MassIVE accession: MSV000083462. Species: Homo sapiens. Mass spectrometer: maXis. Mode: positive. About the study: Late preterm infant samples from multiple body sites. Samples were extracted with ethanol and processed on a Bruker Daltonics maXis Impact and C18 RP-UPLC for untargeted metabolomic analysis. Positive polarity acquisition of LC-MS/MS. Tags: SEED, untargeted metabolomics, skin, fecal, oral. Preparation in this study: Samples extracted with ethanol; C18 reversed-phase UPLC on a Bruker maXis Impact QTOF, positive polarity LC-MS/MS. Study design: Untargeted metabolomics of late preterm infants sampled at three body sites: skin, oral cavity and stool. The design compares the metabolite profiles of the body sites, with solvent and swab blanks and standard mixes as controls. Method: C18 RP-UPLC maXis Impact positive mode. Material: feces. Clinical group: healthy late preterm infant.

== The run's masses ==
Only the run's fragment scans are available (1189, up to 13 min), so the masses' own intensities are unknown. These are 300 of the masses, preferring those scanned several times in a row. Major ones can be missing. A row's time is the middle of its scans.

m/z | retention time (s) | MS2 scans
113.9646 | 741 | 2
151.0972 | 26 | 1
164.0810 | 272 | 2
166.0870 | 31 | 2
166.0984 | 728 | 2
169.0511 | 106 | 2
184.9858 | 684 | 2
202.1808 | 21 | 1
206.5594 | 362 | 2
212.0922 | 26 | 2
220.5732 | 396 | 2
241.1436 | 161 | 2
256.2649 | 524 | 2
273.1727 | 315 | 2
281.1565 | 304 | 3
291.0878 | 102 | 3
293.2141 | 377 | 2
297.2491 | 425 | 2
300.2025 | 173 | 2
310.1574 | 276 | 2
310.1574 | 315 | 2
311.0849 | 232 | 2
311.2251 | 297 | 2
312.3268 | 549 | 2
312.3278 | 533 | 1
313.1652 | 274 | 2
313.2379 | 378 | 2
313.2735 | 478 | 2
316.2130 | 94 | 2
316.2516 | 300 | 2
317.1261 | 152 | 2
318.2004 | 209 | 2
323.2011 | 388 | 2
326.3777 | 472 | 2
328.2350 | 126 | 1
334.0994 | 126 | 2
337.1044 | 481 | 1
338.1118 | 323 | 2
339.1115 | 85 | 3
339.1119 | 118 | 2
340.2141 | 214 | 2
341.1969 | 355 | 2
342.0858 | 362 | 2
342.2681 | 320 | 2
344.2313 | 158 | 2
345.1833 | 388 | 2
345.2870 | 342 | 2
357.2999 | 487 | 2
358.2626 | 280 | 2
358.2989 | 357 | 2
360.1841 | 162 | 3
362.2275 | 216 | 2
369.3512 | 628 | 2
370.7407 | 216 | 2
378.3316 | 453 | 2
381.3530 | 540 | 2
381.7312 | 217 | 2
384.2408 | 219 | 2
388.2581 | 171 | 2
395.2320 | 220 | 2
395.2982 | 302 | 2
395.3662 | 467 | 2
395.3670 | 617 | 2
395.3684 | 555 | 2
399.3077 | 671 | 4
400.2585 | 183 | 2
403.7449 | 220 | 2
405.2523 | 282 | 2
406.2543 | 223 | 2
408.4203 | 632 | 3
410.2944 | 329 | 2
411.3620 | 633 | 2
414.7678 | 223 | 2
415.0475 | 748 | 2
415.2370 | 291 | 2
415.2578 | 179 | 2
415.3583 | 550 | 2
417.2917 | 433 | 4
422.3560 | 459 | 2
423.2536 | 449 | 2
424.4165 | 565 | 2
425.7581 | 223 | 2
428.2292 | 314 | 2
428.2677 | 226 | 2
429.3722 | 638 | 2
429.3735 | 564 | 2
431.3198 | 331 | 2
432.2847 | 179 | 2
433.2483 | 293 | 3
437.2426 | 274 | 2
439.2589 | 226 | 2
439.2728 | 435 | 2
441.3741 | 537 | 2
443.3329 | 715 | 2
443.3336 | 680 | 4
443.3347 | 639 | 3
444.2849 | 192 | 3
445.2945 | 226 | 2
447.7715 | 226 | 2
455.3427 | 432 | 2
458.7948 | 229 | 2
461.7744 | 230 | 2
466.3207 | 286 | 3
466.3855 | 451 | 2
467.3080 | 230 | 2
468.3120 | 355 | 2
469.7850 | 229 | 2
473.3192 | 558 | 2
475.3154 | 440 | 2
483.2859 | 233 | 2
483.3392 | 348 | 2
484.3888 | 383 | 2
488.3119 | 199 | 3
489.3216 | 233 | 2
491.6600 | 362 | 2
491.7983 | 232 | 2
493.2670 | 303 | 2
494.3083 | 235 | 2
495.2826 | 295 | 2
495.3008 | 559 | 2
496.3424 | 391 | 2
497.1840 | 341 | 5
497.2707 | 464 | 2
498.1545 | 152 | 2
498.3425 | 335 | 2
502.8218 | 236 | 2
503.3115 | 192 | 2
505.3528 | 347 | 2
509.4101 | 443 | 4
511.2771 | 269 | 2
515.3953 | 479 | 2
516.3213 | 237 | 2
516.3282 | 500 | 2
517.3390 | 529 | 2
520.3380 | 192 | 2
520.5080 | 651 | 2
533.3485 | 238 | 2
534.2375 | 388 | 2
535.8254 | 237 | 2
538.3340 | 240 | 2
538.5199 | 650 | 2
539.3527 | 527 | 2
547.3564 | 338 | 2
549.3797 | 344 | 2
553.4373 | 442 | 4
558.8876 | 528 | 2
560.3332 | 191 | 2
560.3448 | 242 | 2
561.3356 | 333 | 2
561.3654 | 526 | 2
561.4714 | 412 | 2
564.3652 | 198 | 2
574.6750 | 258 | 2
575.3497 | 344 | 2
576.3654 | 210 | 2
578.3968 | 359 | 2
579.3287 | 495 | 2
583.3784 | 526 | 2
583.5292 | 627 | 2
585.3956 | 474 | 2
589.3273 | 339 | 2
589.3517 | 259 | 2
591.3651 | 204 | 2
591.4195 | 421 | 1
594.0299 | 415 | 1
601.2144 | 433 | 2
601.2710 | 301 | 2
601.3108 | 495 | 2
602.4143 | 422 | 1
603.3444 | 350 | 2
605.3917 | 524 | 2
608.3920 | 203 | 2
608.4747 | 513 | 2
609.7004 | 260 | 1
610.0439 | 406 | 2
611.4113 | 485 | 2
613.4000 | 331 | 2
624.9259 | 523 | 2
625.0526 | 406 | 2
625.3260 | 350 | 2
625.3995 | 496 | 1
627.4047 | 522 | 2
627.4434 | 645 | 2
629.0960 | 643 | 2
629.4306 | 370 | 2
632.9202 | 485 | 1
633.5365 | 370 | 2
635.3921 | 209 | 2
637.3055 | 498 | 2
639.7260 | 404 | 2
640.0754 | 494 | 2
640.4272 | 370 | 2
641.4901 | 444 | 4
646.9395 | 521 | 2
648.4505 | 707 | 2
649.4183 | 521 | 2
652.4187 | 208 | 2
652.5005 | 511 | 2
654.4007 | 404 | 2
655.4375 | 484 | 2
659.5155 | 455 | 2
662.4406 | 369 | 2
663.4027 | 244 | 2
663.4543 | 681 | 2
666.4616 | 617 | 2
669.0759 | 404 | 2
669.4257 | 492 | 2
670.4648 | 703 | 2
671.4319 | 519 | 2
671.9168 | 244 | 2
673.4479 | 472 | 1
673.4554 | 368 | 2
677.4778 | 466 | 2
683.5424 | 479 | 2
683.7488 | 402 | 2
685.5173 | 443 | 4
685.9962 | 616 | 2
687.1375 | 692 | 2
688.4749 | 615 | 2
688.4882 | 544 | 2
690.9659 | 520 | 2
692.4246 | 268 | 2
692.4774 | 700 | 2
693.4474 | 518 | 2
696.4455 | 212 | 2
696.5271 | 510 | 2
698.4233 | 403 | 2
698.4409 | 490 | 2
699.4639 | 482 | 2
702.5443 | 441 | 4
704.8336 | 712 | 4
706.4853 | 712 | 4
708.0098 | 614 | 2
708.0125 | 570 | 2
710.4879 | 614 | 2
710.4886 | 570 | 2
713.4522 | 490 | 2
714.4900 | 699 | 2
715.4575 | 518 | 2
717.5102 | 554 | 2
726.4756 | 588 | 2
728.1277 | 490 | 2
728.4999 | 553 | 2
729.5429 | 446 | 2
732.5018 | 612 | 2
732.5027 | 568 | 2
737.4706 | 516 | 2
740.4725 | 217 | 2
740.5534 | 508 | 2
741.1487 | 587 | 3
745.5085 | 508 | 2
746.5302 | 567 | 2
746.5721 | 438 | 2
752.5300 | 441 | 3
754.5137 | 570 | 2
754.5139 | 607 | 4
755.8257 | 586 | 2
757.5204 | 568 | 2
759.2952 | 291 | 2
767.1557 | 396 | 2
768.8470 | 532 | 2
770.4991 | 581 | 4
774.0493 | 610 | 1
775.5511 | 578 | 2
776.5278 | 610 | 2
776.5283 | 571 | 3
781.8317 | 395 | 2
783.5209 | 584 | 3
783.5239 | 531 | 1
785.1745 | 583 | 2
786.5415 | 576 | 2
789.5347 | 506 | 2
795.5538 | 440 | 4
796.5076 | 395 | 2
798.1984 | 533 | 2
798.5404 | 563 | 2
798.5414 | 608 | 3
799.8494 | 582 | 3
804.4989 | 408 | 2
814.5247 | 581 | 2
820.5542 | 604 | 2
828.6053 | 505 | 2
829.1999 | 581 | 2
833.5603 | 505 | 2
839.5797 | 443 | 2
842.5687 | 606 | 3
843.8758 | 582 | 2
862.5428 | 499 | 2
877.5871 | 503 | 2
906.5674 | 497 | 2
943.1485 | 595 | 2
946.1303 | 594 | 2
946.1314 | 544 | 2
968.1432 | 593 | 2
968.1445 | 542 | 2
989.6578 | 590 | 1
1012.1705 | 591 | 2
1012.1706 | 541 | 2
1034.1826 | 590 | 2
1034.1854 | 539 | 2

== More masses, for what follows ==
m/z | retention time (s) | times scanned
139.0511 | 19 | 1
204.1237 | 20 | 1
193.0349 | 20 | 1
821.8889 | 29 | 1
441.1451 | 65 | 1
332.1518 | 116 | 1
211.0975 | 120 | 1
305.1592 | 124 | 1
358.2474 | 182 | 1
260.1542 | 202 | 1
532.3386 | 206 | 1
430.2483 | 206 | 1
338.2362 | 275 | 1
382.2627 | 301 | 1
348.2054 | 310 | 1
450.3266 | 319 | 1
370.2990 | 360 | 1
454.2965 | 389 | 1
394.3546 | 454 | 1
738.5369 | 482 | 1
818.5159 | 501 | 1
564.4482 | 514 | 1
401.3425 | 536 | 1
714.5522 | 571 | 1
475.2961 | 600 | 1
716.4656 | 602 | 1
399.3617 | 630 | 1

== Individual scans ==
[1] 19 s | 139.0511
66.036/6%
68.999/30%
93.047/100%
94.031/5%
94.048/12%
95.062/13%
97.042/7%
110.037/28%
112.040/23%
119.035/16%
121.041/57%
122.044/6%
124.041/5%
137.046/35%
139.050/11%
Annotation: Likely Urocanic acid, O=C(O)C=Cc1cnc[nH]1 (C6H6N2O2, [M+H]+). Estimated probability 0.82.
Structure candidates for C6H6N2O2 [M+H]+, most likely first:
- Urocanic acid, O=C(O)C=Cc1cnc[nH]1, p=82%
- 2-(1H-pyrimidin-6-ylidene)acetic acid, O=C(O)C=C1C=CN=CN1, p=6%
- none of these, p=12%
Peaks:
- 121.041 = C6H5N2O+ (H2O lost)
- 112.040 = C5H6NO2+ (HCN lost)
- 97.042 = C4H5N2O+ (C2H2O lost)
- 95.062 = C5H7N2+ (CO2 lost)
- 94.031 = C5H4NO+ (CH3NO lost)
- 93.047 = C5H5N2+ (CH2O2 lost)
- 68.999 = C3HO2+ (C3H6N2 lost)
- 66.036 = C4H4N+ (C2H3NO2 lost)

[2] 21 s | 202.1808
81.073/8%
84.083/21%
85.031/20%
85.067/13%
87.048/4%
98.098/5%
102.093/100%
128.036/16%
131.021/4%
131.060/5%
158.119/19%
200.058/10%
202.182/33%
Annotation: Likely 4-Hydroxy-1-(2-hydroxyethyl)-2,2,6,6-tetramethylpiperidine, CC1(C)CC(O)CC(C)(C)N1CCO (C11H23NO2, [M+H]+). Estimated probability 0.75.
Structure candidates for C11H23NO2 [M+H]+, most likely first:
- 4-Hydroxy-1-(2-hydroxyethyl)-2,2,6,6-tetramethylpiperidine, CC1(C)CC(O)CC(C)(C)N1CCO, p=75%
- 1-hydroxy-2,2,6-trimethyl-6-propylpiperidin-4-ol, CCCC1(C)CC(O)CC(C)(C)N1O, p=3%
- none of these, p=22%
Peaks:
- 202.182 = precursor
- 158.119 = C8H16NO2+ (C3H8 lost)
- 102.093 = C5H12NO+
- 98.098 = C6H12N+
- 85.067 = C5H9O+
- 84.083 = C5H10N+ tetrahydropyridinium (piperidine type)

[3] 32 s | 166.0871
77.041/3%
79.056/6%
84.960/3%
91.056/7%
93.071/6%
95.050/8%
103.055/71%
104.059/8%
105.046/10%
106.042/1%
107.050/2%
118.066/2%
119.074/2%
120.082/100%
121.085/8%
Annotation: C9H11NO2, seen as [M+H]+. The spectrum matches Phenylalanine, NC(Cc1ccccc1)C(=O)O (MSI level 2).
Peaks:
- 120.082 = C8H10N+ phenylalanine immonium
- 118.066 = C8H8N+ (CH4O2 lost)
- 103.055 = C8H7+ (CH5NO2 lost)
- 95.050 = C6H7O+ (C3H5NO lost)
- 93.071 = C7H9+ (*Cc1ccccc1)
- 91.056 = C7H7+ benzyl/tropylium
- 79.056 = C6H7+ (*c1ccccc1)

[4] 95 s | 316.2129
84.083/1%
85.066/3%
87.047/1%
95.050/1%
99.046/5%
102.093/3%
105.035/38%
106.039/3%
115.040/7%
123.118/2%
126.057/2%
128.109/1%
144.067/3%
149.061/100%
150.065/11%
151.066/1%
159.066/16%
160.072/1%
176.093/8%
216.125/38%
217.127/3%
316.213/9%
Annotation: Tentatively COC(=O)CCC(=O)OCCN1C(C)(C)CC(O)CC1(C)C or a related isomer (C16H29NO5, [M+H]+). Estimated probability 0.52.
Structure candidates for C16H29NO5 [M+H]+, most likely first:
- COC(=O)CCC(=O)OCCN1C(C)(C)CC(O)CC1(C)C, p=41%
- C=C(CC(=O)OC)OOCCN1C(C)(C)CC(O)CC1(C)C, p=7%
- COC(=O)CCC(=O)OCCN1C(C)(C)CCC(O)C1(C)C, p=5%
- none of these, p=47%
Peaks:
- 316.213 = precursor
- 216.125 = C10H18NO4+
- 176.093 = C7H14NO4+
- 159.066 = C7H11O4+
- 149.061 = C9H9O2+
- 115.040 = C5H7O3+
- 105.035 = C7H5O+
- 99.046 = C5H7O2+

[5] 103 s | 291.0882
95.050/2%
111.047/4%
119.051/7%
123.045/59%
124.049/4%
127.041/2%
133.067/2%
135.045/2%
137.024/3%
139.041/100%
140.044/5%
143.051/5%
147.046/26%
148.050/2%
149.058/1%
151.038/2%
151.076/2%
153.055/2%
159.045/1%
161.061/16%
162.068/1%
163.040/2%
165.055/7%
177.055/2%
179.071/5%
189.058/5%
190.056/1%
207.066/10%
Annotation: C15H14O6, seen as [M+H]+. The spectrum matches epicatechin, Oc1ccc(C2Oc3cc(O)cc(O)c3CC2O)cc1O (MSI level 2). The isomer 3`,4,4`,5,7-Pentahydroxyflavan (Oc1cc(O)c2c(c1)OC(c1ccc(O)c(O)c1)CC2O) fits about as well.
Peaks:
- 207.066 = C11H11O4+ (C4H4O2 lost)
- 189.058 = C11H9O3+
- 179.071 = C10H11O3+
- 177.055 = C10H9O3+
- 165.055 = C9H9O3+
- 163.040 = C9H7O3+
- 161.061 = C10H9O2+
- 159.045 = C10H7O2+
- 153.055 = C8H9O3+
- 151.038 = C8H7O3+
- 147.046 = C9H7O2+
- 143.051 = C10H7O+
- 139.041 = C7H7O3+
- 137.024 = C7H5O3+
- 135.045 = C8H7O2+
- 133.067 = C9H9O+
- 127.041 = C6H7O3+
- 123.045 = C7H7O2+
- 119.051 = C8H7O+
- 111.047 = C6H7O2+

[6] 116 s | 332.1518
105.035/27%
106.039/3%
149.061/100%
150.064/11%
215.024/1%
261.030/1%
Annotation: Best structure, with high confidence: Diethylene glycol dibenzoate, O=C(OCCOCCOC(=O)c1ccccc1)c1ccccc1 (C18H18O5, [M+NH4]+). Estimated probability 0.97. Class: Benzene and substituted derivatives.
Structure candidates for C18H18O5 [M+NH4]+, most likely first:
- Diethylene glycol dibenzoate, O=C(OCCOCCOC(=O)c1ccccc1)c1ccccc1, p=97%
- none of these, p=3%
Peaks:
- 149.061 = C9H9O2+ (*CCOC(=O)c1ccccc1)
- 105.035 = C7H5O+ benzoyl

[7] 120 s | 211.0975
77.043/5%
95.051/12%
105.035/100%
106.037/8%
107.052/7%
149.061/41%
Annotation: Likely 2-(2-Hydroxyethoxy)ethyl benzoate, O=C(OCCOCCO)c1ccccc1 (C11H14O4, [M+H]+). Estimated probability 0.74.
Structure candidates for C11H14O4 [M+H]+, most likely first:
- 2-(2-Hydroxyethoxy)ethyl benzoate, O=C(OCCOCCO)c1ccccc1, p=74%
- none of these, p=26%
Peaks:
- 149.061 = C9H9O2+ (*CCOC(=O)c1ccccc1)
- 107.052 = C7H7O+ (*C(=O)c1ccccc1)
- 105.035 = C7H5O+ benzoyl
- 95.051 = C6H7O+

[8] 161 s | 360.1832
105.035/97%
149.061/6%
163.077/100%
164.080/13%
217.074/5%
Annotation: Tentatively Di(propylene glycol) dibenzoate, CC(COCC(C)OC(=O)c1ccccc1)OC(=O)c1ccccc1 (C20H22O5, [M+NH4]+). Estimated probability 0.63.
Structure candidates for C20H22O5 [M+NH4]+, most likely first:
- Di(propylene glycol) dibenzoate, CC(COCC(C)OC(=O)c1ccccc1)OC(=O)c1ccccc1, p=63%
- 2-(2-benzoyloxypropoxy)propyl benzoate, CC(COC(=O)c1ccccc1)OCC(C)OC(=O)c1ccccc1, p=14%
- 2-(1-benzoyloxypropan-2-yloxy)propyl benzoate, CC(COC(=O)c1ccccc1)OC(C)COC(=O)c1ccccc1, p=6%
- 3-(3-benzoyloxypropoxy)propyl benzoate, O=C(OCCCOCCCOC(=O)c1ccccc1)c1ccccc1, p=4%
- none of these, p=13%
Peaks:
- 163.077 = C10H11O2+
- 149.061 = C9H9O2+
- 105.035 = C7H5O+

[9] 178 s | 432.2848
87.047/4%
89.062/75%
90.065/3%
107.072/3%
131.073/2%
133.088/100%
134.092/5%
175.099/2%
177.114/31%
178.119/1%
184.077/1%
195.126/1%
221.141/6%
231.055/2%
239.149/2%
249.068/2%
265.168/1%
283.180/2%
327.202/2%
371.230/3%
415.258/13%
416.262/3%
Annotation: Likely Nonaethylene glycol, OCCOCCOCCOCCOCCOCCOCCOCCOCCO (C18H38O10, [M+NH4]+). Estimated probability 0.88.
Structure candidates for C18H38O10 [M+NH4]+, most likely first:
- Nonaethylene glycol, OCCOCCOCCOCCOCCOCCOCCOCCOCCO, p=88%
- none of these, p=12%
Peaks:
- 415.258 = C18H39O10+ (NH3 lost)
- 221.141 = C10H21O5+ (*CCOCCOCCOCCOCCO)
- 89.062 = C4H9O2+ (*CCOCCO)

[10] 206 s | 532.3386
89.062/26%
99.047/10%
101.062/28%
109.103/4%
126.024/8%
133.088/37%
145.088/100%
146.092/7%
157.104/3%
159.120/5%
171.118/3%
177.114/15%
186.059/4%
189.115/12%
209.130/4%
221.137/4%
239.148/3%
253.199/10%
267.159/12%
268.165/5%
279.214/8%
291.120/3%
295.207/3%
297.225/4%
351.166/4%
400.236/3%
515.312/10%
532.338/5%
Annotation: Tentatively CCOC(=O)CCOCCOCCOCCOCCOCCOCCOCCOCCOCCO (C23H46O12, [M+NH4]+). Estimated probability 0.59.
Structure candidates for C23H46O12 [M+NH4]+, most likely first:
- CCOC(=O)CCOCCOCCOCCOCCOCCOCCOCCOCCOCCO, p=59%
- OCCOCCOCCOCCOCCOCCOCCOCCOCCOCCOCC1CO1, p=6%
- none of these, p=35%
Peaks:
- 532.338 = precursor
- 515.312 = C23H47O12+ (NH3 lost)
- 279.214 = C21H27+
- 267.159 = C15H23O4+
- 253.199 = C19H25+
- 189.115 = C9H17O4+
- 186.059 = C11H8NO2+
- 145.088 = C7H13O3+
- 101.062 = C5H9O2+
- 89.062 = C4H9O2+

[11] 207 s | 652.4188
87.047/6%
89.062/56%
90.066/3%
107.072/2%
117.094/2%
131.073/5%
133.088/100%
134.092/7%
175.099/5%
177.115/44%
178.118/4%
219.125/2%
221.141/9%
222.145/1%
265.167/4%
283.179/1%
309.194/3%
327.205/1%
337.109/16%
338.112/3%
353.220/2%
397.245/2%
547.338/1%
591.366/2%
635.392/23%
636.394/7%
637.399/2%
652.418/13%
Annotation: Likely HO-PEG14-OH, OCCOCCOCCOCCOCCOCCOCCOCCOCCOCCOCCOCCOCCOCCO (C28H58O15, [M+NH4]+). Estimated probability 0.86.
Structure candidates for C28H58O15 [M+NH4]+, most likely first:
- HO-PEG14-OH, OCCOCCOCCOCCOCCOCCOCCOCCOCCOCCOCCOCCOCCOCCO, p=86%
- none of these, p=14%
Peaks:
- 652.418 = precursor
- 635.392 = C28H59O15+ (NH3 lost)
- 221.141 = C10H21O5+ (*CCOCCOCCOCCOCCO)
- 175.099 = C8H15O4+
- 131.073 = C6H11O3+
- 89.062 = C4H9O2+ (*CCOCCO)
- 87.047 = C4H7O2+

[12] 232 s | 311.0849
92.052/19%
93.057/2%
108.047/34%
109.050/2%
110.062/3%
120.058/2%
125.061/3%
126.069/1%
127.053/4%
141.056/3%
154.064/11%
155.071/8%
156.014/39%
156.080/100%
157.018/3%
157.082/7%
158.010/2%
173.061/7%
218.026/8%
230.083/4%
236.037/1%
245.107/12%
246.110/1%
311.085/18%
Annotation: Tentatively Sulfadimethoxine, COc1cc(NS(=O)(=O)c2ccc(N)cc2)nc(OC)n1 (C12H14N4O4S, [M+H]+). A better scan would help confirm this. Estimated probability 0.64.
Structure candidates for C12H14N4O4S [M+H]+, most likely first:
- Sulfadimethoxine, COc1cc(NS(=O)(=O)c2ccc(N)cc2)nc(OC)n1, p=64%
- sulphamoprine, COc1cc(OC)nc(NS(=O)(=O)c2ccc(N)cc2)n1, p=7%
- Sulfadoxine, COc1ncnc(NS(=O)(=O)c2ccc(N)cc2)c1OC, p=4%
- none of these, p=25%
Peaks:
- 311.085 = precursor
- 245.107 = C12H13N4O2+ (H2O2S lost)
- 218.026 = C6H8N3O4S+ (C6H7N lost)
- 156.014 = C6H6NO2S+
- 155.071 = C8H11O3+
- 108.047 = C6H6NO+

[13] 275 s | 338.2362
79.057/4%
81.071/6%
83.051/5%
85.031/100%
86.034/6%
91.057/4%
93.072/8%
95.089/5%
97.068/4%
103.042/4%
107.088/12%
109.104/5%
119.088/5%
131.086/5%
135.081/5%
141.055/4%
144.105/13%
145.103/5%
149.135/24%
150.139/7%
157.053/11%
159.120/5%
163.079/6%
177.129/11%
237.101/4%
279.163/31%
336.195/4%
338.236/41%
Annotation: Likely the lipid CAR 12:3 (C19H31NO4, [M+H]+). Estimated probability 0.71.
Peaks:
- 338.236 = precursor
- 279.163 = C16H23O4+ (C3H9N lost)
- 177.129 = C12H17O+
- 157.053 = C7H9O4+
- 149.135 = C11H17+
- 145.103 = C11H13+
- 144.105 = C7H14NO2+
- 135.081 = C9H11O+
- 131.086 = C10H11+
- 119.088 = C9H11+
- 109.104 = C8H13+
- 107.088 = C8H11+
- 93.072 = C7H9+
- 85.031 = C4H5O2+
- 83.051 = C5H7O+
- 81.071 = C6H9+

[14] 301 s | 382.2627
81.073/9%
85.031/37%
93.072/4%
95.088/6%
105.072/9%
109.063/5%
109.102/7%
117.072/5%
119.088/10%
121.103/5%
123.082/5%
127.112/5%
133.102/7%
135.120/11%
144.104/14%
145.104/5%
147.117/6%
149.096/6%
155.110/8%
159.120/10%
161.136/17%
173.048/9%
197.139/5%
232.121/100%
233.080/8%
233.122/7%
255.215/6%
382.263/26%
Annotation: A weak lead: CAR 14:3;O, C21H35NO5, [M+H]+. Estimated probability 0.56.
Peaks:
- 382.263 = precursor
- 255.215 = C19H27+
- 232.121 = C10H18NO5+
- 159.120 = C12H15+
- 155.110 = C9H15O2+
- 149.096 = C10H13O+
- 147.117 = C11H15+
- 145.104 = C11H13+
- 144.104 = C7H14NO2+
- 127.112 = C8H15O+
- 123.082 = C8H11O+
- 121.103 = C9H13+
- 119.088 = C9H11+
- 117.072 = C9H9+
- 109.102 = C8H13+
- 105.072 = C8H9+
- 93.072 = C7H9+

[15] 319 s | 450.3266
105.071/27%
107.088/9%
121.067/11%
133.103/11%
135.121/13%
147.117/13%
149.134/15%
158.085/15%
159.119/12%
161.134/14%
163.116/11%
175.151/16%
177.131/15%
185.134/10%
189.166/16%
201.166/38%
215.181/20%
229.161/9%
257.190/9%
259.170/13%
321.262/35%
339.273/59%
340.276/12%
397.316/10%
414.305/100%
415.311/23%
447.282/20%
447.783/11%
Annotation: Likely Glycoursodeoxycholic acid, CC(CCC(=O)NCC(=O)O)C1CCC2C3C(O)CC4CC(O)CCC4(C)C3CCC12C (C26H43NO5, [M+H]+). Estimated probability 0.81. Class: Steroids and steroid derivatives.
Structure candidates for C26H43NO5 [M+H]+, most likely first:
- Glycoursodeoxycholic acid, CC(CCC(=O)NCC(=O)O)C1CCC2C3C(O)CC4CC(O)CCC4(C)C3CCC12C, p=81%
- glycodeoxycholic acid, CC(CCC(=O)NCC(=O)O)C1CCC2C3CCC4CC(O)CCC4(C)C3CC(O)C12C, p=3%
- none of these, p=16%
Peaks:
- 414.305 = C26H40NO3+ (2 H2O lost)
- 339.273 = C24H35O+
- 321.262 = C24H33+
- 259.170 = C17H23O2+
- 257.190 = C18H25O+
- 229.161 = C16H21O+
- 215.181 = C16H23+
- 201.166 = C15H21+
- 189.166 = C14H21+
- 185.134 = C14H17+
- 177.131 = C12H17O+
- 175.151 = C13H19+
- 161.134 = C12H17+
- 159.119 = C12H15+
- 149.134 = C11H17+
- 147.117 = C11H15+
- 121.067 = C8H9O+
- 107.088 = C8H11+
- 105.071 = C8H9+

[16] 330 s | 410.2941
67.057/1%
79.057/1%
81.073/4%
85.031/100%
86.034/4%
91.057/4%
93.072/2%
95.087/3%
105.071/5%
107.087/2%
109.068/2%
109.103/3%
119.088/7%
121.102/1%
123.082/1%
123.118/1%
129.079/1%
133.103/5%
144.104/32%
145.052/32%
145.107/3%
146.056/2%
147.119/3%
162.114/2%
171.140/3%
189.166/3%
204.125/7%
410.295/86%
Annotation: A weak lead: CAR 16:3;O, C23H39NO5, [M+H]+. Estimated probability 0.78.
Peaks:
- 410.295 = precursor
- 204.125 = C9H18NO4+
- 145.052 = C6H9O4+
- 144.104 = C7H14NO2+
- 119.088 = C9H11+
- 105.071 = C8H9+
- 91.057 = C7H7+
- 85.031 = C4H5O2+

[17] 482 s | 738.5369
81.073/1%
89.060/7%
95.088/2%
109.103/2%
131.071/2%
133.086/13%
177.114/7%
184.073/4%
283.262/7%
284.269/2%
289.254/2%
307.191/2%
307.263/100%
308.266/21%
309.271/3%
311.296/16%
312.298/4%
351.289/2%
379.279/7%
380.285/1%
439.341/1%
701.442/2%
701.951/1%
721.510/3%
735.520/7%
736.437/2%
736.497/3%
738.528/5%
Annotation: Tentatively CCCCCC=CCC=CCCCCCCCC(=O)OCCOCCOCCOCCOCCOCCOCCOCCOCCOCCO or a related isomer (C38H72O12, [M+NH4]+). Estimated probability 0.69.
Peaks:
- 311.296 = C20H39O2+
- 307.263 = C20H35O2+
- 283.262 = C18H35O2+
- 89.060 = C4H9O2+

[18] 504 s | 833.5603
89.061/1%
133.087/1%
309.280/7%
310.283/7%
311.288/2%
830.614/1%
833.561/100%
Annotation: Tentatively CCCCCCCCC=CCCCCCCCC(=O)OCCOCCOCCOCCOCCOCCOCCOCCOCCOCCOCCOCCO or a related isomer (C42H82O14, [M+Na]+). This ion alone may not settle the call. Estimated probability 0.52.
Peaks:
- 833.561 = precursor
- 89.061 = C4H9O2+

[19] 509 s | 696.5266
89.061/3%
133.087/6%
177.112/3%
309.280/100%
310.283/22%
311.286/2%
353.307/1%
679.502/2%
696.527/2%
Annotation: Tentatively CCCCCCCCC=CCCCCCCCC(=O)OCCOCCOCCOCCOCCOCCOCCOCCOCCO or a related isomer (C36H70O11, [M+NH4]+). Estimated probability 0.56.
Peaks:
- 696.527 = precursor
- 309.280 = C20H37O2+

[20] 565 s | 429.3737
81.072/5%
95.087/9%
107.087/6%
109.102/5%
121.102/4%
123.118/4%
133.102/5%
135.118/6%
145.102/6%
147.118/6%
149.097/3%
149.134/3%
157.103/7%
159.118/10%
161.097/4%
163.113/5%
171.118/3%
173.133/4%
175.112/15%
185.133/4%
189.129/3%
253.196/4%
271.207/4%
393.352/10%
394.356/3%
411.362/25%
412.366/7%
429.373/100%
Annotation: Tentatively CCC(CCC(C)C1CCC2C3C(=O)C=C4CC(O)CCC4(C)C3CCC12C)C(C)C or a related isomer (C29H48O2, [M+H]+). Estimated probability 0.51.
Structure candidates for C29H48O2 [M+H]+, most likely first:
- CCC(CCC(C)C1CCC2C3C(=O)C=C4CC(O)CCC4(C)C3CCC12C)C(C)C, p=24%
- 6alpha-hydroxystigmast-4-en-3-one, CCC(CCC(C)C1CCC2C3CC(O)C4=CC(=O)CCC4(C)C3CCC12C)C(C)C, p=10%
- CCC(CCC(C)C1CCC2C3C(C=O)=C4CC(O)CCC4(C)C3CCC12C)C(C)C, p=5%
- none of these, p=61%
Peaks:
- 429.373 = precursor
- 411.362 = C29H47O+ (H2O lost)
- 393.352 = C29H45+ (2 H2O lost)
- 271.207 = C19H27O+
- 189.129 = C13H17O+
- 185.133 = C14H17+
- 175.112 = C12H15O+
- 173.133 = C13H17+
- 171.118 = C13H15+
- 163.113 = C11H15O+
- 161.097 = C11H13O+
- 159.118 = C12H15+
- 157.103 = C12H13+
- 149.134 = C11H17+
- 149.097 = C10H13O+
- 147.118 = C11H15+
- 145.102 = C11H13+
- 135.118 = C10H15+
- 123.118 = C9H15+
- 121.102 = C9H13+
- 109.102 = C8H13+
- 107.087 = C8H11+
- 95.087 = C7H11+
- 81.072 = C6H9+

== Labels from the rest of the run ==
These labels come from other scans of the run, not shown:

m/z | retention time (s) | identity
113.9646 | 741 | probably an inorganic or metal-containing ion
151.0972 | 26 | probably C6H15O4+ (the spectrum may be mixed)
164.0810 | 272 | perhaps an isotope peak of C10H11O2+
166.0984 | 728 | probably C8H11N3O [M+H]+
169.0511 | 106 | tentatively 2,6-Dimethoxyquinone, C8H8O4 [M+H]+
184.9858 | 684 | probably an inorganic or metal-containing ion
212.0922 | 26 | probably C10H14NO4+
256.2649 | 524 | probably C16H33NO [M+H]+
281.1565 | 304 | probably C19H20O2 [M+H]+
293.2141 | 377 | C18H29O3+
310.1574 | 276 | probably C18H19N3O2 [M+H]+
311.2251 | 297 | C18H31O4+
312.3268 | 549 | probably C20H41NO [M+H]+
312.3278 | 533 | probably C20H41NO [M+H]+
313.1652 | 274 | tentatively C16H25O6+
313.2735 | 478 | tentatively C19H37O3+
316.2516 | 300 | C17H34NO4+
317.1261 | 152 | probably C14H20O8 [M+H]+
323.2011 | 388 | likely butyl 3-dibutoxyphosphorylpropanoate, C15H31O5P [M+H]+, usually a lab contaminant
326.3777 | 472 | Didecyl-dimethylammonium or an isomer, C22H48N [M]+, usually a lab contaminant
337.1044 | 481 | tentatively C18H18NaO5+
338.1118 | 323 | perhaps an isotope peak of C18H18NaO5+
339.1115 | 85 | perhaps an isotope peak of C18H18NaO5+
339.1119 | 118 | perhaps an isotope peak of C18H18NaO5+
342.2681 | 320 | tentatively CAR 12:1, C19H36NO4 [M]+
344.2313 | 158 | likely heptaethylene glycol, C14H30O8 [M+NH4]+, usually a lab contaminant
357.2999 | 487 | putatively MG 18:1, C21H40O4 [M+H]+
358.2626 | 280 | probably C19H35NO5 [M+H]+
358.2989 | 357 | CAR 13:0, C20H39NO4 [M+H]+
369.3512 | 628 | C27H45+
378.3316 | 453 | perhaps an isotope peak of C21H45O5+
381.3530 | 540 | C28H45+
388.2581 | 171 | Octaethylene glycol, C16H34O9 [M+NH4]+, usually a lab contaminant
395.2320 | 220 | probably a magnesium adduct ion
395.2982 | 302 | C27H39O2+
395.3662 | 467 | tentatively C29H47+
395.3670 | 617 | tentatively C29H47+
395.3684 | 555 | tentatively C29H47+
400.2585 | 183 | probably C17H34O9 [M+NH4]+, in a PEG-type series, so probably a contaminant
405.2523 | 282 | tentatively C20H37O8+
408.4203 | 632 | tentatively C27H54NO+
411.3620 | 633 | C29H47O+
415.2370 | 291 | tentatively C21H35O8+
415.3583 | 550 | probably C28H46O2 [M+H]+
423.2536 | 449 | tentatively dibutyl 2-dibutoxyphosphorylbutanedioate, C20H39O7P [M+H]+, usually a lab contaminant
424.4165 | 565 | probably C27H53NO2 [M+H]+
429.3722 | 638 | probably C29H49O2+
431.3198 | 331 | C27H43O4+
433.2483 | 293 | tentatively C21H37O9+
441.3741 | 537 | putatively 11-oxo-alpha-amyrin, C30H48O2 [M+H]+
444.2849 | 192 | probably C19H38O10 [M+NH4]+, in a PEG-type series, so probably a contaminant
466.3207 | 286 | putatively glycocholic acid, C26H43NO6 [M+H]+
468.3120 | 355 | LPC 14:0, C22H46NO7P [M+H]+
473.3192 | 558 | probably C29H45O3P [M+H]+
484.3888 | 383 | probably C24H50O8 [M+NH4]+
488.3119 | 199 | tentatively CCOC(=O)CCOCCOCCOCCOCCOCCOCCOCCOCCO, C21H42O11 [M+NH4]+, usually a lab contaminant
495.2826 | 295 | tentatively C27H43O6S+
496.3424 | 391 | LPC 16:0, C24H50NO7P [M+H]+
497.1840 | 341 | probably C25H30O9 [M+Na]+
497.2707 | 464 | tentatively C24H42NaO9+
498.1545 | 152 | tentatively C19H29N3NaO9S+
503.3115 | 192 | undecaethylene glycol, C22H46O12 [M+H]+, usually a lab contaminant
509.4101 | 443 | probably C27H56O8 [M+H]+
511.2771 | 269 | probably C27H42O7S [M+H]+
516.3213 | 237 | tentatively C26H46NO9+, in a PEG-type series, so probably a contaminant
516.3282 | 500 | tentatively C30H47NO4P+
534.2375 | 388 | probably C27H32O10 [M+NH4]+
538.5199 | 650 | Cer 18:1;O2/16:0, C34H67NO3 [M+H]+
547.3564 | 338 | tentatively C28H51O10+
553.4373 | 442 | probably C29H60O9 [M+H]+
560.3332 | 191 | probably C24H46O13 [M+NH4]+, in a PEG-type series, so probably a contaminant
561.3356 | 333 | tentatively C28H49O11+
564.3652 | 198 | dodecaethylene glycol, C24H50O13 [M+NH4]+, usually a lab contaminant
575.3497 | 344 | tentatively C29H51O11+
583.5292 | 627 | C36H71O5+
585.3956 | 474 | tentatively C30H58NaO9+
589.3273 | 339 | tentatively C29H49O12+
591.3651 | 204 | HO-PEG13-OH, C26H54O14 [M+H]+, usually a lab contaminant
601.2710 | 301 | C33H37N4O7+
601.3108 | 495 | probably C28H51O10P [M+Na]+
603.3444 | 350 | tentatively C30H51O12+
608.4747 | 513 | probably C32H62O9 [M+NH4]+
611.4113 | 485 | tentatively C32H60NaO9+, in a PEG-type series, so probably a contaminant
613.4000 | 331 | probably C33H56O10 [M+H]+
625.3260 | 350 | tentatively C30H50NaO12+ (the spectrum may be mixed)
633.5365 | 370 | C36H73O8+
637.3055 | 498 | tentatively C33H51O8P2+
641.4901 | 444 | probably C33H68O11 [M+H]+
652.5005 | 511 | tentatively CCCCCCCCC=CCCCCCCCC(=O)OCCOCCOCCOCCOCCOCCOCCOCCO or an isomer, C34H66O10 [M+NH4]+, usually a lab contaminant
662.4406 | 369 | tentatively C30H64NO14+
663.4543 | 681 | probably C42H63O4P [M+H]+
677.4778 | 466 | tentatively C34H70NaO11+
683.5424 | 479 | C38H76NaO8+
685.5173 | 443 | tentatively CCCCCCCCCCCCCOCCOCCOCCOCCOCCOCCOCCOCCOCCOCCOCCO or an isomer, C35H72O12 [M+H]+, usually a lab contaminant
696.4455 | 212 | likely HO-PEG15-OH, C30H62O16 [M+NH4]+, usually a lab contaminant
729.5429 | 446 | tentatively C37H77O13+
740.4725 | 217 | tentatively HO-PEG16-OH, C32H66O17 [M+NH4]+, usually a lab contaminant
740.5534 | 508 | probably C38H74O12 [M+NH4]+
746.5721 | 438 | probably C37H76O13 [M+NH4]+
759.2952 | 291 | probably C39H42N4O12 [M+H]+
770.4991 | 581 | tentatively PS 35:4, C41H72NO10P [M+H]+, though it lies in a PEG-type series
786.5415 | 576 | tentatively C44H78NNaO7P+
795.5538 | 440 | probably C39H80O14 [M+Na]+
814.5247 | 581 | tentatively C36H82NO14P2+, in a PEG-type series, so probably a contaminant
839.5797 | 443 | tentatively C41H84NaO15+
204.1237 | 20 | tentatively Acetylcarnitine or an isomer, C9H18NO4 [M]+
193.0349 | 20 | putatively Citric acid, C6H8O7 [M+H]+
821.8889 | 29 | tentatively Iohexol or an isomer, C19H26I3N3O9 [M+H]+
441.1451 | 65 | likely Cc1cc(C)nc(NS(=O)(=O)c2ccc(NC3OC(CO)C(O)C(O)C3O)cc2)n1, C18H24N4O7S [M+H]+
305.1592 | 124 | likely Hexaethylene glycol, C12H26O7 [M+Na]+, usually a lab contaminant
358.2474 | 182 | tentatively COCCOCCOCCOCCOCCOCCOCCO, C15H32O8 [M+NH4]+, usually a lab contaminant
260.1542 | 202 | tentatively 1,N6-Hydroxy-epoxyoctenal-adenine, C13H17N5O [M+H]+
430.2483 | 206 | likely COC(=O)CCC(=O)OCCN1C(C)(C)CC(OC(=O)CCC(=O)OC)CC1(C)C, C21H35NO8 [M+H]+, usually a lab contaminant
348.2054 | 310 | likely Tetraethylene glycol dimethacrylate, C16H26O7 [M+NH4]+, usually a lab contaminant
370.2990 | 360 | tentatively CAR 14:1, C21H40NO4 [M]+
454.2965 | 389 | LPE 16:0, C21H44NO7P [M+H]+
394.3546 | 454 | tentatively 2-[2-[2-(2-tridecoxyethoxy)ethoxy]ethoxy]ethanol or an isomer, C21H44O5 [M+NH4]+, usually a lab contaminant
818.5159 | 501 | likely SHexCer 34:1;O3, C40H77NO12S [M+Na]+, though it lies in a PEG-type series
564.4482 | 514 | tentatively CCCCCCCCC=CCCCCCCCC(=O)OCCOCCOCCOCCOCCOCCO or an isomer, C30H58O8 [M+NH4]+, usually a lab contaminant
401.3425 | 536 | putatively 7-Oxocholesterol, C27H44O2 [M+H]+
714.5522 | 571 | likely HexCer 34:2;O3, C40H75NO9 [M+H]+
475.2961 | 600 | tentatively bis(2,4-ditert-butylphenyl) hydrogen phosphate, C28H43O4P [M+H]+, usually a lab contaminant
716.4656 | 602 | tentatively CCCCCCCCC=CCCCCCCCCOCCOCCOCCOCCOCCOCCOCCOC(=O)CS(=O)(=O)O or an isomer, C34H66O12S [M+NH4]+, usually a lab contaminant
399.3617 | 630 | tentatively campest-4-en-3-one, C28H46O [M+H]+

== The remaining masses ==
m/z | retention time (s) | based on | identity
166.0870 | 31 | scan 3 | putatively Phenylalanine, C9H11NO2 [M+H]+
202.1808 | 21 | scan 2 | likely 4-Hydroxy-1-(2-hydroxyethyl)-2,2,6,6-tetramethylpiperidine, C11H23NO2 [M+H]+, usually a lab contaminant
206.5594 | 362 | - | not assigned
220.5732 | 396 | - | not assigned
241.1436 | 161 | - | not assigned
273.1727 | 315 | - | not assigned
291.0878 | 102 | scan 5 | putatively epicatechin or an isomer, C15H14O6 [M+H]+
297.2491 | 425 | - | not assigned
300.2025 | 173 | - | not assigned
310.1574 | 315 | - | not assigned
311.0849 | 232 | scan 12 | tentatively Sulfadimethoxine, C12H14N4O4S [M+H]+, often an added standard
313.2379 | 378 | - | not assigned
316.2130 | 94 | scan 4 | tentatively COC(=O)CCC(=O)OCCN1C(C)(C)CC(O)CC1(C)C or an isomer, C16H29NO5 [M+H]+, usually a lab contaminant
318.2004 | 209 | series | probably an ethoxylated polymer, one of a series 44.026 Da apart in neutral mass
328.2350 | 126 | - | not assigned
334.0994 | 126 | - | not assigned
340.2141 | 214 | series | probably an ethoxylated polymer, one of a series 44.026 Da apart in neutral mass
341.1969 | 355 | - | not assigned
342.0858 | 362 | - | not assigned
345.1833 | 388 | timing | probably [M+Na]+ of the molecule that gives 323.2011 (likely butyl 3-dibutoxyphosphorylpropanoate), usually a lab contaminant
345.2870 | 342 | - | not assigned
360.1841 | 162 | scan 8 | tentatively Di(propylene glycol) dibenzoate, C20H22O5 [M+NH4]+, usually a lab contaminant
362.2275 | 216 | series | probably an ethoxylated polymer, one of a series 44.026 Da apart in neutral mass
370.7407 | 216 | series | probably an ethoxylated polymer, one of a series 44.026 Da apart in neutral mass
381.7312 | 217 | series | probably an ethoxylated polymer, one of a series 44.026 Da apart in neutral mass
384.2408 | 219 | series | probably an ethoxylated polymer, one of a series 44.026 Da apart in neutral mass
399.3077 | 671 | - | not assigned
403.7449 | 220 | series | probably an ethoxylated polymer, one of a series 44.026 Da apart in neutral mass
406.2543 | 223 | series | probably an ethoxylated polymer, one of a series 44.026 Da apart in neutral mass
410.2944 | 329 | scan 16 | tentatively CAR 16:3;O, C23H39NO5 [M+H]+
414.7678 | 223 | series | probably an ethoxylated polymer, one of a series 44.026 Da apart in neutral mass
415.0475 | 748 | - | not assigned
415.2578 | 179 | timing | probably [M+H]+ of the molecule that gives 432.2847 (likely Nonaethylene glycol), usually a lab contaminant
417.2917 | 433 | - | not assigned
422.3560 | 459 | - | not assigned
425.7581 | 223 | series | probably an ethoxylated polymer, one of a series 44.026 Da apart in neutral mass
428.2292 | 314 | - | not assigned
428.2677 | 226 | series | probably an ethoxylated polymer, one of a series 44.026 Da apart in neutral mass
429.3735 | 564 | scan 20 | tentatively CCC(CCC(C)C1CCC2C3C(=O)C=C4CC(O)CCC4(C)C3CCC12C)C(C)C or an isomer, C29H48O2 [M+H]+
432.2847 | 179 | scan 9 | likely Nonaethylene glycol, C18H38O10 [M+NH4]+, usually a lab contaminant
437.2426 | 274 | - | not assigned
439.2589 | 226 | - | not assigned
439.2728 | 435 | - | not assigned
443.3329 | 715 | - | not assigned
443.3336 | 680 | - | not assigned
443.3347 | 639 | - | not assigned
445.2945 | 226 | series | probably an ethoxylated polymer, one of a series 44.026 Da apart in neutral mass
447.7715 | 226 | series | probably an ethoxylated polymer, one of a series 44.026 Da apart in neutral mass
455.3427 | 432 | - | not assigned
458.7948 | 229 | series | probably an ethoxylated polymer, one of a series 44.026 Da apart in neutral mass
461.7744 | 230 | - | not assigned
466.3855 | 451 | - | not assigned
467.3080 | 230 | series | probably an ethoxylated polymer, one of a series 44.026 Da apart in neutral mass
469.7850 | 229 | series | probably an ethoxylated polymer, one of a series 44.026 Da apart in neutral mass
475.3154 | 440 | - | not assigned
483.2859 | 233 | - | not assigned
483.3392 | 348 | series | probably an ethoxylated polymer, one of a series 44.026 Da apart in neutral mass
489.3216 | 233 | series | probably an ethoxylated polymer, one of a series 44.026 Da apart in neutral mass
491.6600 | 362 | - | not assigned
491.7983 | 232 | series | probably an ethoxylated polymer, one of a series 44.026 Da apart in neutral mass
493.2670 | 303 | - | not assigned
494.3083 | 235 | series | probably an ethoxylated polymer, one of a series 44.026 Da apart in neutral mass
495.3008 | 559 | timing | probably [M+Na]+ of the molecule that gives 473.3192 (C29H45O3P)
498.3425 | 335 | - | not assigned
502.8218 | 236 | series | probably an ethoxylated polymer, one of a series 44.026 Da apart in neutral mass
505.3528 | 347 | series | probably an ethoxylated polymer, one of a series 44.026 Da apart in neutral mass
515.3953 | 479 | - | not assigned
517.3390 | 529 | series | probably an ethoxylated polymer, one of a series 44.026 Da apart in neutral mass
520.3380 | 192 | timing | probably [M+NH4]+ of the molecule that gives 503.3115 (undecaethylene glycol), usually a lab contaminant
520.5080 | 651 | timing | probably [M+H-H2O]+ of the molecule that gives 538.5199 (Cer 18:1;O2/16:0)
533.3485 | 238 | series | probably an ethoxylated polymer, one of a series 44.026 Da apart in neutral mass
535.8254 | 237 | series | probably an ethoxylated polymer, one of a series 44.026 Da apart in neutral mass
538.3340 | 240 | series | probably an ethoxylated polymer, one of a series 44.026 Da apart in neutral mass
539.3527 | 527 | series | probably an ethoxylated polymer, one of a series 44.026 Da apart in neutral mass
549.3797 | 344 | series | probably an ethoxylated polymer, one of a series 44.026 Da apart in neutral mass
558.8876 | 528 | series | probably an ethoxylated polymer, one of a series 44.026 Da apart in neutral mass
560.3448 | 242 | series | probably an ethoxylated polymer, one of a series 44.026 Da apart in neutral mass
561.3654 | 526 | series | probably an ethoxylated polymer, one of a series 44.026 Da apart in neutral mass
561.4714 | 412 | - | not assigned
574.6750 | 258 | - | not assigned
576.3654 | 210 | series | probably an ethoxylated polymer, one of a series 44.026 Da apart in neutral mass
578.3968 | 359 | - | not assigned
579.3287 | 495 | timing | probably [M+H]+ of the molecule that gives 601.3108 (C28H51O10P)
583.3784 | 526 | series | probably an ethoxylated polymer, one of a series 44.026 Da apart in neutral mass
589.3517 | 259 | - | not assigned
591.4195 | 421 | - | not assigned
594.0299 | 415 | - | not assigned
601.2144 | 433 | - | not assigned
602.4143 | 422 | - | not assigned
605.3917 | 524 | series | probably an ethoxylated polymer, one of a series 44.026 Da apart in neutral mass
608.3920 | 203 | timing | probably [M+NH4]+ of the molecule that gives 591.3651 (HO-PEG13-OH), usually a lab contaminant
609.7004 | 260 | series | probably an ethoxylated polymer, one of a series 44.026 Da apart in neutral mass
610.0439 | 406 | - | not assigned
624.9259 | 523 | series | probably an ethoxylated polymer, one of a series 44.026 Da apart in neutral mass
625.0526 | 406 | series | probably an ethoxylated polymer, one of a series 44.026 Da apart in neutral mass
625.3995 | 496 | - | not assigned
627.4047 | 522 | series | probably an ethoxylated polymer, one of a series 44.026 Da apart in neutral mass
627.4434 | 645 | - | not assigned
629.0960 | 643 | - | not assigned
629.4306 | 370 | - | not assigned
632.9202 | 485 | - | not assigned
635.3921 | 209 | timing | probably [M+H]+ of the molecule that gives 652.4187 (likely HO-PEG14-OH), usually a lab contaminant
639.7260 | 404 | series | probably an ethoxylated polymer, one of a series 44.026 Da apart in neutral mass
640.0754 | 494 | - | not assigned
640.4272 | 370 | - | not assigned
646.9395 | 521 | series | probably an ethoxylated polymer, one of a series 44.026 Da apart in neutral mass
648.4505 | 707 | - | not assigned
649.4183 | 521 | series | probably an ethoxylated polymer, one of a series 44.026 Da apart in neutral mass
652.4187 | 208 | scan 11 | likely HO-PEG14-OH, C28H58O15 [M+NH4]+, usually a lab contaminant
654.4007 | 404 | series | probably an ethoxylated polymer, one of a series 44.026 Da apart in neutral mass
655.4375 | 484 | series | probably an ethoxylated polymer, one of a series 44.026 Da apart in neutral mass
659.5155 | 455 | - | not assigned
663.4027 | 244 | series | probably an ethoxylated polymer, one of a series 44.026 Da apart in neutral mass
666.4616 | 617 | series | probably an ethoxylated polymer, one of a series 44.026 Da apart in neutral mass
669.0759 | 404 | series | probably an ethoxylated polymer, one of a series 44.026 Da apart in neutral mass
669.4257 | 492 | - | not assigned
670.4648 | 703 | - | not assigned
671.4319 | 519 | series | probably an ethoxylated polymer, one of a series 44.026 Da apart in neutral mass
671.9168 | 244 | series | probably an ethoxylated polymer, one of a series 44.026 Da apart in neutral mass
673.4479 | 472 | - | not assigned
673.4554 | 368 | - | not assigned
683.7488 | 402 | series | probably an ethoxylated polymer, one of a series 44.026 Da apart in neutral mass
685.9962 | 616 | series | probably an ethoxylated polymer, one of a series 44.026 Da apart in neutral mass
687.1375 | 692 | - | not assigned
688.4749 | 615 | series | probably an ethoxylated polymer, one of a series 44.026 Da apart in neutral mass
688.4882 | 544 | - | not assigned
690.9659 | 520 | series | probably an ethoxylated polymer, one of a series 44.026 Da apart in neutral mass
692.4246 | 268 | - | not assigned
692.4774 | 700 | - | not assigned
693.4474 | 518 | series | probably an ethoxylated polymer, one of a series 44.026 Da apart in neutral mass
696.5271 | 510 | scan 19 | tentatively CCCCCCCCC=CCCCCCCCC(=O)OCCOCCOCCOCCOCCOCCOCCOCCOCCO or an isomer, C36H70O11 [M+NH4]+, usually a lab contaminant
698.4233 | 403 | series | probably an ethoxylated polymer, one of a series 44.026 Da apart in neutral mass
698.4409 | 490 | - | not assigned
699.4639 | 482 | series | probably an ethoxylated polymer, one of a series 44.026 Da apart in neutral mass
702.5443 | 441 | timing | probably [M+NH4]+ of the molecule that gives 685.5173 (C35H72O12), usually a lab contaminant
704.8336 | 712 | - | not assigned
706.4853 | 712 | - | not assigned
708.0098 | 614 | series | probably an ethoxylated polymer, one of a series 44.026 Da apart in neutral mass
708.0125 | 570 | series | probably an ethoxylated polymer, one of a series 44.026 Da apart in neutral mass
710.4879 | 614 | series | probably an ethoxylated polymer, one of a series 44.026 Da apart in neutral mass
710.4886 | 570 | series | probably an ethoxylated polymer, one of a series 44.026 Da apart in neutral mass
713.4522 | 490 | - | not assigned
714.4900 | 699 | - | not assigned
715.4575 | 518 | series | probably an ethoxylated polymer, one of a series 44.026 Da apart in neutral mass
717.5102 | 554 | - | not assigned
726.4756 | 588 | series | probably an ethoxylated polymer, one of a series 44.026 Da apart in neutral mass
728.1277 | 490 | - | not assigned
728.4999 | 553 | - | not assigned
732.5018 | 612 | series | probably an ethoxylated polymer, one of a series 44.026 Da apart in neutral mass
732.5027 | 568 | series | probably an ethoxylated polymer, one of a series 44.026 Da apart in neutral mass
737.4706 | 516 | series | probably an ethoxylated polymer, one of a series 44.026 Da apart in neutral mass
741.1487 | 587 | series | probably an ethoxylated polymer, one of a series 44.026 Da apart in neutral mass
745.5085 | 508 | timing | probably [M+Na]+ of the molecule that gives 740.5534 (C38H74O12)
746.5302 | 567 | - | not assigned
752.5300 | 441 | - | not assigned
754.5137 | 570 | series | probably an ethoxylated polymer, one of a series 44.026 Da apart in neutral mass
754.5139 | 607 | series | probably an ethoxylated polymer, one of a series 44.026 Da apart in neutral mass
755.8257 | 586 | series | probably an ethoxylated polymer, one of a series 44.026 Da apart in neutral mass
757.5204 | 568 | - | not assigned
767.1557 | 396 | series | probably an ethoxylated polymer, one of a series 44.026 Da apart in neutral mass
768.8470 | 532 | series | probably an ethoxylated polymer, one of a series 44.026 Da apart in neutral mass
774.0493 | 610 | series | probably an ethoxylated polymer, one of a series 44.026 Da apart in neutral mass
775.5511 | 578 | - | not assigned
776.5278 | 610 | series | probably an ethoxylated polymer, one of a series 44.026 Da apart in neutral mass
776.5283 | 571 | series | probably an ethoxylated polymer, one of a series 44.026 Da apart in neutral mass
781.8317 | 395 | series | probably an ethoxylated polymer, one of a series 44.026 Da apart in neutral mass
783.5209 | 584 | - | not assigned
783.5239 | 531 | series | probably an ethoxylated polymer, one of a series 44.026 Da apart in neutral mass
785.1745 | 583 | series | probably an ethoxylated polymer, one of a series 44.026 Da apart in neutral mass
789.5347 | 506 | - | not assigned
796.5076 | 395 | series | probably an ethoxylated polymer, one of a series 44.026 Da apart in neutral mass
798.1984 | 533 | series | probably an ethoxylated polymer, one of a series 44.026 Da apart in neutral mass
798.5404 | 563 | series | probably an ethoxylated polymer, one of a series 44.026 Da apart in neutral mass
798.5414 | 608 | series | probably an ethoxylated polymer, one of a series 44.026 Da apart in neutral mass
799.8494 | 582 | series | probably an ethoxylated polymer, one of a series 44.026 Da apart in neutral mass
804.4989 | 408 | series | probably an ethoxylated polymer, one of a series 44.026 Da apart in neutral mass
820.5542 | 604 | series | probably an ethoxylated polymer, one of a series 44.026 Da apart in neutral mass
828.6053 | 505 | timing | probably [M+NH4]+ of the molecule that gives 833.5603 (C42H82O14), usually a lab contaminant
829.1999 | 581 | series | probably an ethoxylated polymer, one of a series 44.026 Da apart in neutral mass
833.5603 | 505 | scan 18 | tentatively CCCCCCCCC=CCCCCCCCC(=O)OCCOCCOCCOCCOCCOCCOCCOCCOCCOCCOCCOCCO or an isomer, C42H82O14 [M+Na]+, usually a lab contaminant
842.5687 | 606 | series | probably an ethoxylated polymer, one of a series 44.026 Da apart in neutral mass
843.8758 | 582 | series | probably an ethoxylated polymer, one of a series 44.026 Da apart in neutral mass
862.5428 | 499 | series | probably an ethoxylated polymer, one of a series 44.026 Da apart in neutral mass
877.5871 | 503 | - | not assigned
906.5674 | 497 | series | probably an ethoxylated polymer, one of a series 44.026 Da apart in neutral mass
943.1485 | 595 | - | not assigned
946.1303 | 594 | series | probably an ethoxylated polymer, one of a series 44.026 Da apart in neutral mass
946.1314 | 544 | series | probably an ethoxylated polymer, one of a series 44.026 Da apart in neutral mass
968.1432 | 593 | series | probably an ethoxylated polymer, one of a series 44.026 Da apart in neutral mass
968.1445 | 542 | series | probably an ethoxylated polymer, one of a series 44.026 Da apart in neutral mass
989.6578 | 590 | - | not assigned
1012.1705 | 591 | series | probably an ethoxylated polymer, one of a series 44.026 Da apart in neutral mass
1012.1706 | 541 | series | probably an ethoxylated polymer, one of a series 44.026 Da apart in neutral mass
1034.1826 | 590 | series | probably an ethoxylated polymer, one of a series 44.026 Da apart in neutral mass
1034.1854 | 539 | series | probably an ethoxylated polymer, one of a series 44.026 Da apart in neutral mass
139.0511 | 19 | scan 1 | likely Urocanic acid, C6H6N2O2 [M+H]+
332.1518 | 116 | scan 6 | Diethylene glycol dibenzoate, C18H18O5 [M+NH4]+, usually a lab contaminant
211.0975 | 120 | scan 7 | likely 2-(2-Hydroxyethoxy)ethyl benzoate, C11H14O4 [M+H]+, usually a lab contaminant
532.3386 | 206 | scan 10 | tentatively CCOC(=O)CCOCCOCCOCCOCCOCCOCCOCCOCCOCCO, C23H46O12 [M+NH4]+, usually a lab contaminant
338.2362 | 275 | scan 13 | likely CAR 12:3, C19H31NO4 [M+H]+
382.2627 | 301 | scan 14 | tentatively CAR 14:3;O, C21H35NO5 [M+H]+
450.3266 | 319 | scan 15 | likely Glycoursodeoxycholic acid, C26H43NO5 [M+H]+
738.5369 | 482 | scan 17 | tentatively CCCCCC=CCC=CCCCCCCCC(=O)OCCOCCOCCOCCOCCOCCOCCOCCOCCOCCO or an isomer, C38H72O12 [M+NH4]+, usually a lab contaminant

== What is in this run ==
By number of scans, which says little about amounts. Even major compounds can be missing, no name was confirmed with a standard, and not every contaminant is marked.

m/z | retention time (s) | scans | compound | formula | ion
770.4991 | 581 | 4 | tentatively PS 35:4 | C41H72NO10P | [M+H]+
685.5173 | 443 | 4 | tentatively CCCCCCCCCCCCCOCCOCCOCCOCCOCCOCCOCCOCCOCCOCCOCCO or an isomer, usually a lab contaminant | C35H72O12 | [M+H]+
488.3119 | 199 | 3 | tentatively CCOC(=O)CCOCCOCCOCCOCCOCCOCCOCCOCCO, usually a lab contaminant | C21H42O11 | [M+NH4]+
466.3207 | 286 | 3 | putatively glycocholic acid | C26H43NO6 | [M+H]+
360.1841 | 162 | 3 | tentatively Di(propylene glycol) dibenzoate, usually a lab contaminant | C20H22O5 | [M+NH4]+
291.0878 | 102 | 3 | putatively epicatechin or an isomer | C15H14O6 | [M+H]+
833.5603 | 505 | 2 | tentatively CCCCCCCCC=CCCCCCCCC(=O)OCCOCCOCCOCCOCCOCCOCCOCCOCCOCCOCCOCCO or an isomer, usually a lab contaminant | C42H82O14 | [M+Na]+
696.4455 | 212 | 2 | likely HO-PEG15-OH, usually a lab contaminant | C30H62O16 | [M+NH4]+
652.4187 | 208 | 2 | likely HO-PEG14-OH, usually a lab contaminant | C28H58O15 | [M+NH4]+
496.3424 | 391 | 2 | LPC 16:0 | C24H50NO7P | [M+H]+
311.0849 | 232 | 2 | tentatively Sulfadimethoxine, often an added standard | C12H14N4O4S | [M+H]+
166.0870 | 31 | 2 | putatively Phenylalanine | C9H11NO2 | [M+H]+
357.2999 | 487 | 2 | putatively MG 18:1 | C21H40O4 | [M+H]+
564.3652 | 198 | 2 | dodecaethylene glycol, usually a lab contaminant | C24H50O13 | [M+NH4]+
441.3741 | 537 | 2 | putatively 11-oxo-alpha-amyrin | C30H48O2 | [M+H]+
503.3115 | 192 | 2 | undecaethylene glycol, usually a lab contaminant | C22H46O12 | [M+H]+
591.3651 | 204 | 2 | HO-PEG13-OH, usually a lab contaminant | C26H54O14 | [M+H]+
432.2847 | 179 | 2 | likely Nonaethylene glycol, usually a lab contaminant | C18H38O10 | [M+NH4]+
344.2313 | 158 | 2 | likely heptaethylene glycol, usually a lab contaminant | C14H30O8 | [M+NH4]+
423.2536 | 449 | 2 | tentatively dibutyl 2-dibutoxyphosphorylbutanedioate, usually a lab contaminant | C20H39O7P | [M+H]+
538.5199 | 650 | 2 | Cer 18:1;O2/16:0 | C34H67NO3 | [M+H]+
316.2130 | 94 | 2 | tentatively COC(=O)CCC(=O)OCCN1C(C)(C)CC(O)CC1(C)C or an isomer, usually a lab contaminant | C16H29NO5 | [M+H]+
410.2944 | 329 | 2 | tentatively CAR 16:3;O | C23H39NO5 | [M+H]+
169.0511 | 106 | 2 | tentatively 2,6-Dimethoxyquinone | C8H8O4 | [M+H]+
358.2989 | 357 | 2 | CAR 13:0 | C20H39NO4 | [M+H]+
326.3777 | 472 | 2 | Didecyl-dimethylammonium or an isomer, usually a lab contaminant | C22H48N | [M]+
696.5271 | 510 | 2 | tentatively CCCCCCCCC=CCCCCCCCC(=O)OCCOCCOCCOCCOCCOCCOCCOCCOCCO or an isomer, usually a lab contaminant | C36H70O11 | [M+NH4]+
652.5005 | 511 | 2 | tentatively CCCCCCCCC=CCCCCCCCC(=O)OCCOCCOCCOCCOCCOCCOCCOCCO or an isomer, usually a lab contaminant | C34H66O10 | [M+NH4]+
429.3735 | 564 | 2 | tentatively CCC(CCC(C)C1CCC2C3C(=O)C=C4CC(O)CCC4(C)C3CCC12C)C(C)C or an isomer | C29H48O2 | [M+H]+
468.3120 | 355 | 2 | LPC 14:0 | C22H46NO7P | [M+H]+
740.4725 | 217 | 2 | tentatively HO-PEG16-OH, usually a lab contaminant | C32H66O17 | [M+NH4]+
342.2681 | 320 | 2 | tentatively CAR 12:1 | C19H36NO4 | [M]+
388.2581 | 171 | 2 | Octaethylene glycol, usually a lab contaminant | C16H34O9 | [M+NH4]+
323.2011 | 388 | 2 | likely butyl 3-dibutoxyphosphorylpropanoate, usually a lab contaminant | C15H31O5P | [M+H]+
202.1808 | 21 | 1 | likely 4-Hydroxy-1-(2-hydroxyethyl)-2,2,6,6-tetramethylpiperidine, usually a lab contaminant | C11H23NO2 | [M+H]+
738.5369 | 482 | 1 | tentatively CCCCCC=CCC=CCCCCCCCC(=O)OCCOCCOCCOCCOCCOCCOCCOCCOCCOCCO or an isomer, usually a lab contaminant | C38H72O12 | [M+NH4]+
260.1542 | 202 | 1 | tentatively 1,N6-Hydroxy-epoxyoctenal-adenine | C13H17N5O | [M+H]+
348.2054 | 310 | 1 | likely Tetraethylene glycol dimethacrylate, usually a lab contaminant | C16H26O7 | [M+NH4]+
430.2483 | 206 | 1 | likely COC(=O)CCC(=O)OCCN1C(C)(C)CC(OC(=O)CCC(=O)OC)CC1(C)C, usually a lab contaminant | C21H35NO8 | [M+H]+
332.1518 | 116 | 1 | Diethylene glycol dibenzoate, usually a lab contaminant | C18H18O5 | [M+NH4]+
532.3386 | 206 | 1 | tentatively CCOC(=O)CCOCCOCCOCCOCCOCCOCCOCCOCCOCCO, usually a lab contaminant | C23H46O12 | [M+NH4]+
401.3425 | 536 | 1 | putatively 7-Oxocholesterol | C27H44O2 | [M+H]+
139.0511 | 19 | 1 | likely Urocanic acid | C6H6N2O2 | [M+H]+
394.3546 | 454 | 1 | tentatively 2-[2-[2-(2-tridecoxyethoxy)ethoxy]ethoxy]ethanol or an isomer, usually a lab contaminant | C21H44O5 | [M+NH4]+
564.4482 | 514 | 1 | tentatively CCCCCCCCC=CCCCCCCCC(=O)OCCOCCOCCOCCOCCOCCO or an isomer, usually a lab contaminant | C30H58O8 | [M+NH4]+
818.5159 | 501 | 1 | likely SHexCer 34:1;O3 | C40H77NO12S | [M+Na]+
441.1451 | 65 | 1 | likely Cc1cc(C)nc(NS(=O)(=O)c2ccc(NC3OC(CO)C(O)C(O)C3O)cc2)n1 | C18H24N4O7S | [M+H]+
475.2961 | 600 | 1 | tentatively bis(2,4-ditert-butylphenyl) hydrogen phosphate, usually a lab contaminant | C28H43O4P | [M+H]+
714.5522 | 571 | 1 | likely HexCer 34:2;O3 | C40H75NO9 | [M+H]+
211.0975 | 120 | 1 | likely 2-(2-Hydroxyethoxy)ethyl benzoate, usually a lab contaminant | C11H14O4 | [M+H]+
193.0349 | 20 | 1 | putatively Citric acid | C6H8O7 | [M+H]+
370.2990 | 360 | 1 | tentatively CAR 14:1 | C21H40NO4 | [M]+
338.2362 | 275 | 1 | likely CAR 12:3 | C19H31NO4 | [M+H]+
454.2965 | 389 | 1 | LPE 16:0 | C21H44NO7P | [M+H]+
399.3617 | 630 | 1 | tentatively campest-4-en-3-one | C28H46O | [M+H]+
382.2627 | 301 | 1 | tentatively CAR 14:3;O | C21H35NO5 | [M+H]+
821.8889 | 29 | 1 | tentatively Iohexol or an isomer | C19H26I3N3O9 | [M+H]+
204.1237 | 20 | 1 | tentatively Acetylcarnitine or an isomer | C9H18NO4 | [M]+
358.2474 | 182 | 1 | tentatively COCCOCCOCCOCCOCCOCCOCCO, usually a lab contaminant | C15H32O8 | [M+NH4]+
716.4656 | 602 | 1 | tentatively CCCCCCCCC=CCCCCCCCCOCCOCCOCCOCCOCCOCCOCCOC(=O)CS(=O)(=O)O or an isomer, usually a lab contaminant | C34H66O12S | [M+NH4]+
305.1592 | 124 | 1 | likely Hexaethylene glycol, usually a lab contaminant | C12H26O7 | [M+Na]+
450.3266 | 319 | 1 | likely Glycoursodeoxycholic acid | C26H43NO5 | [M+H]+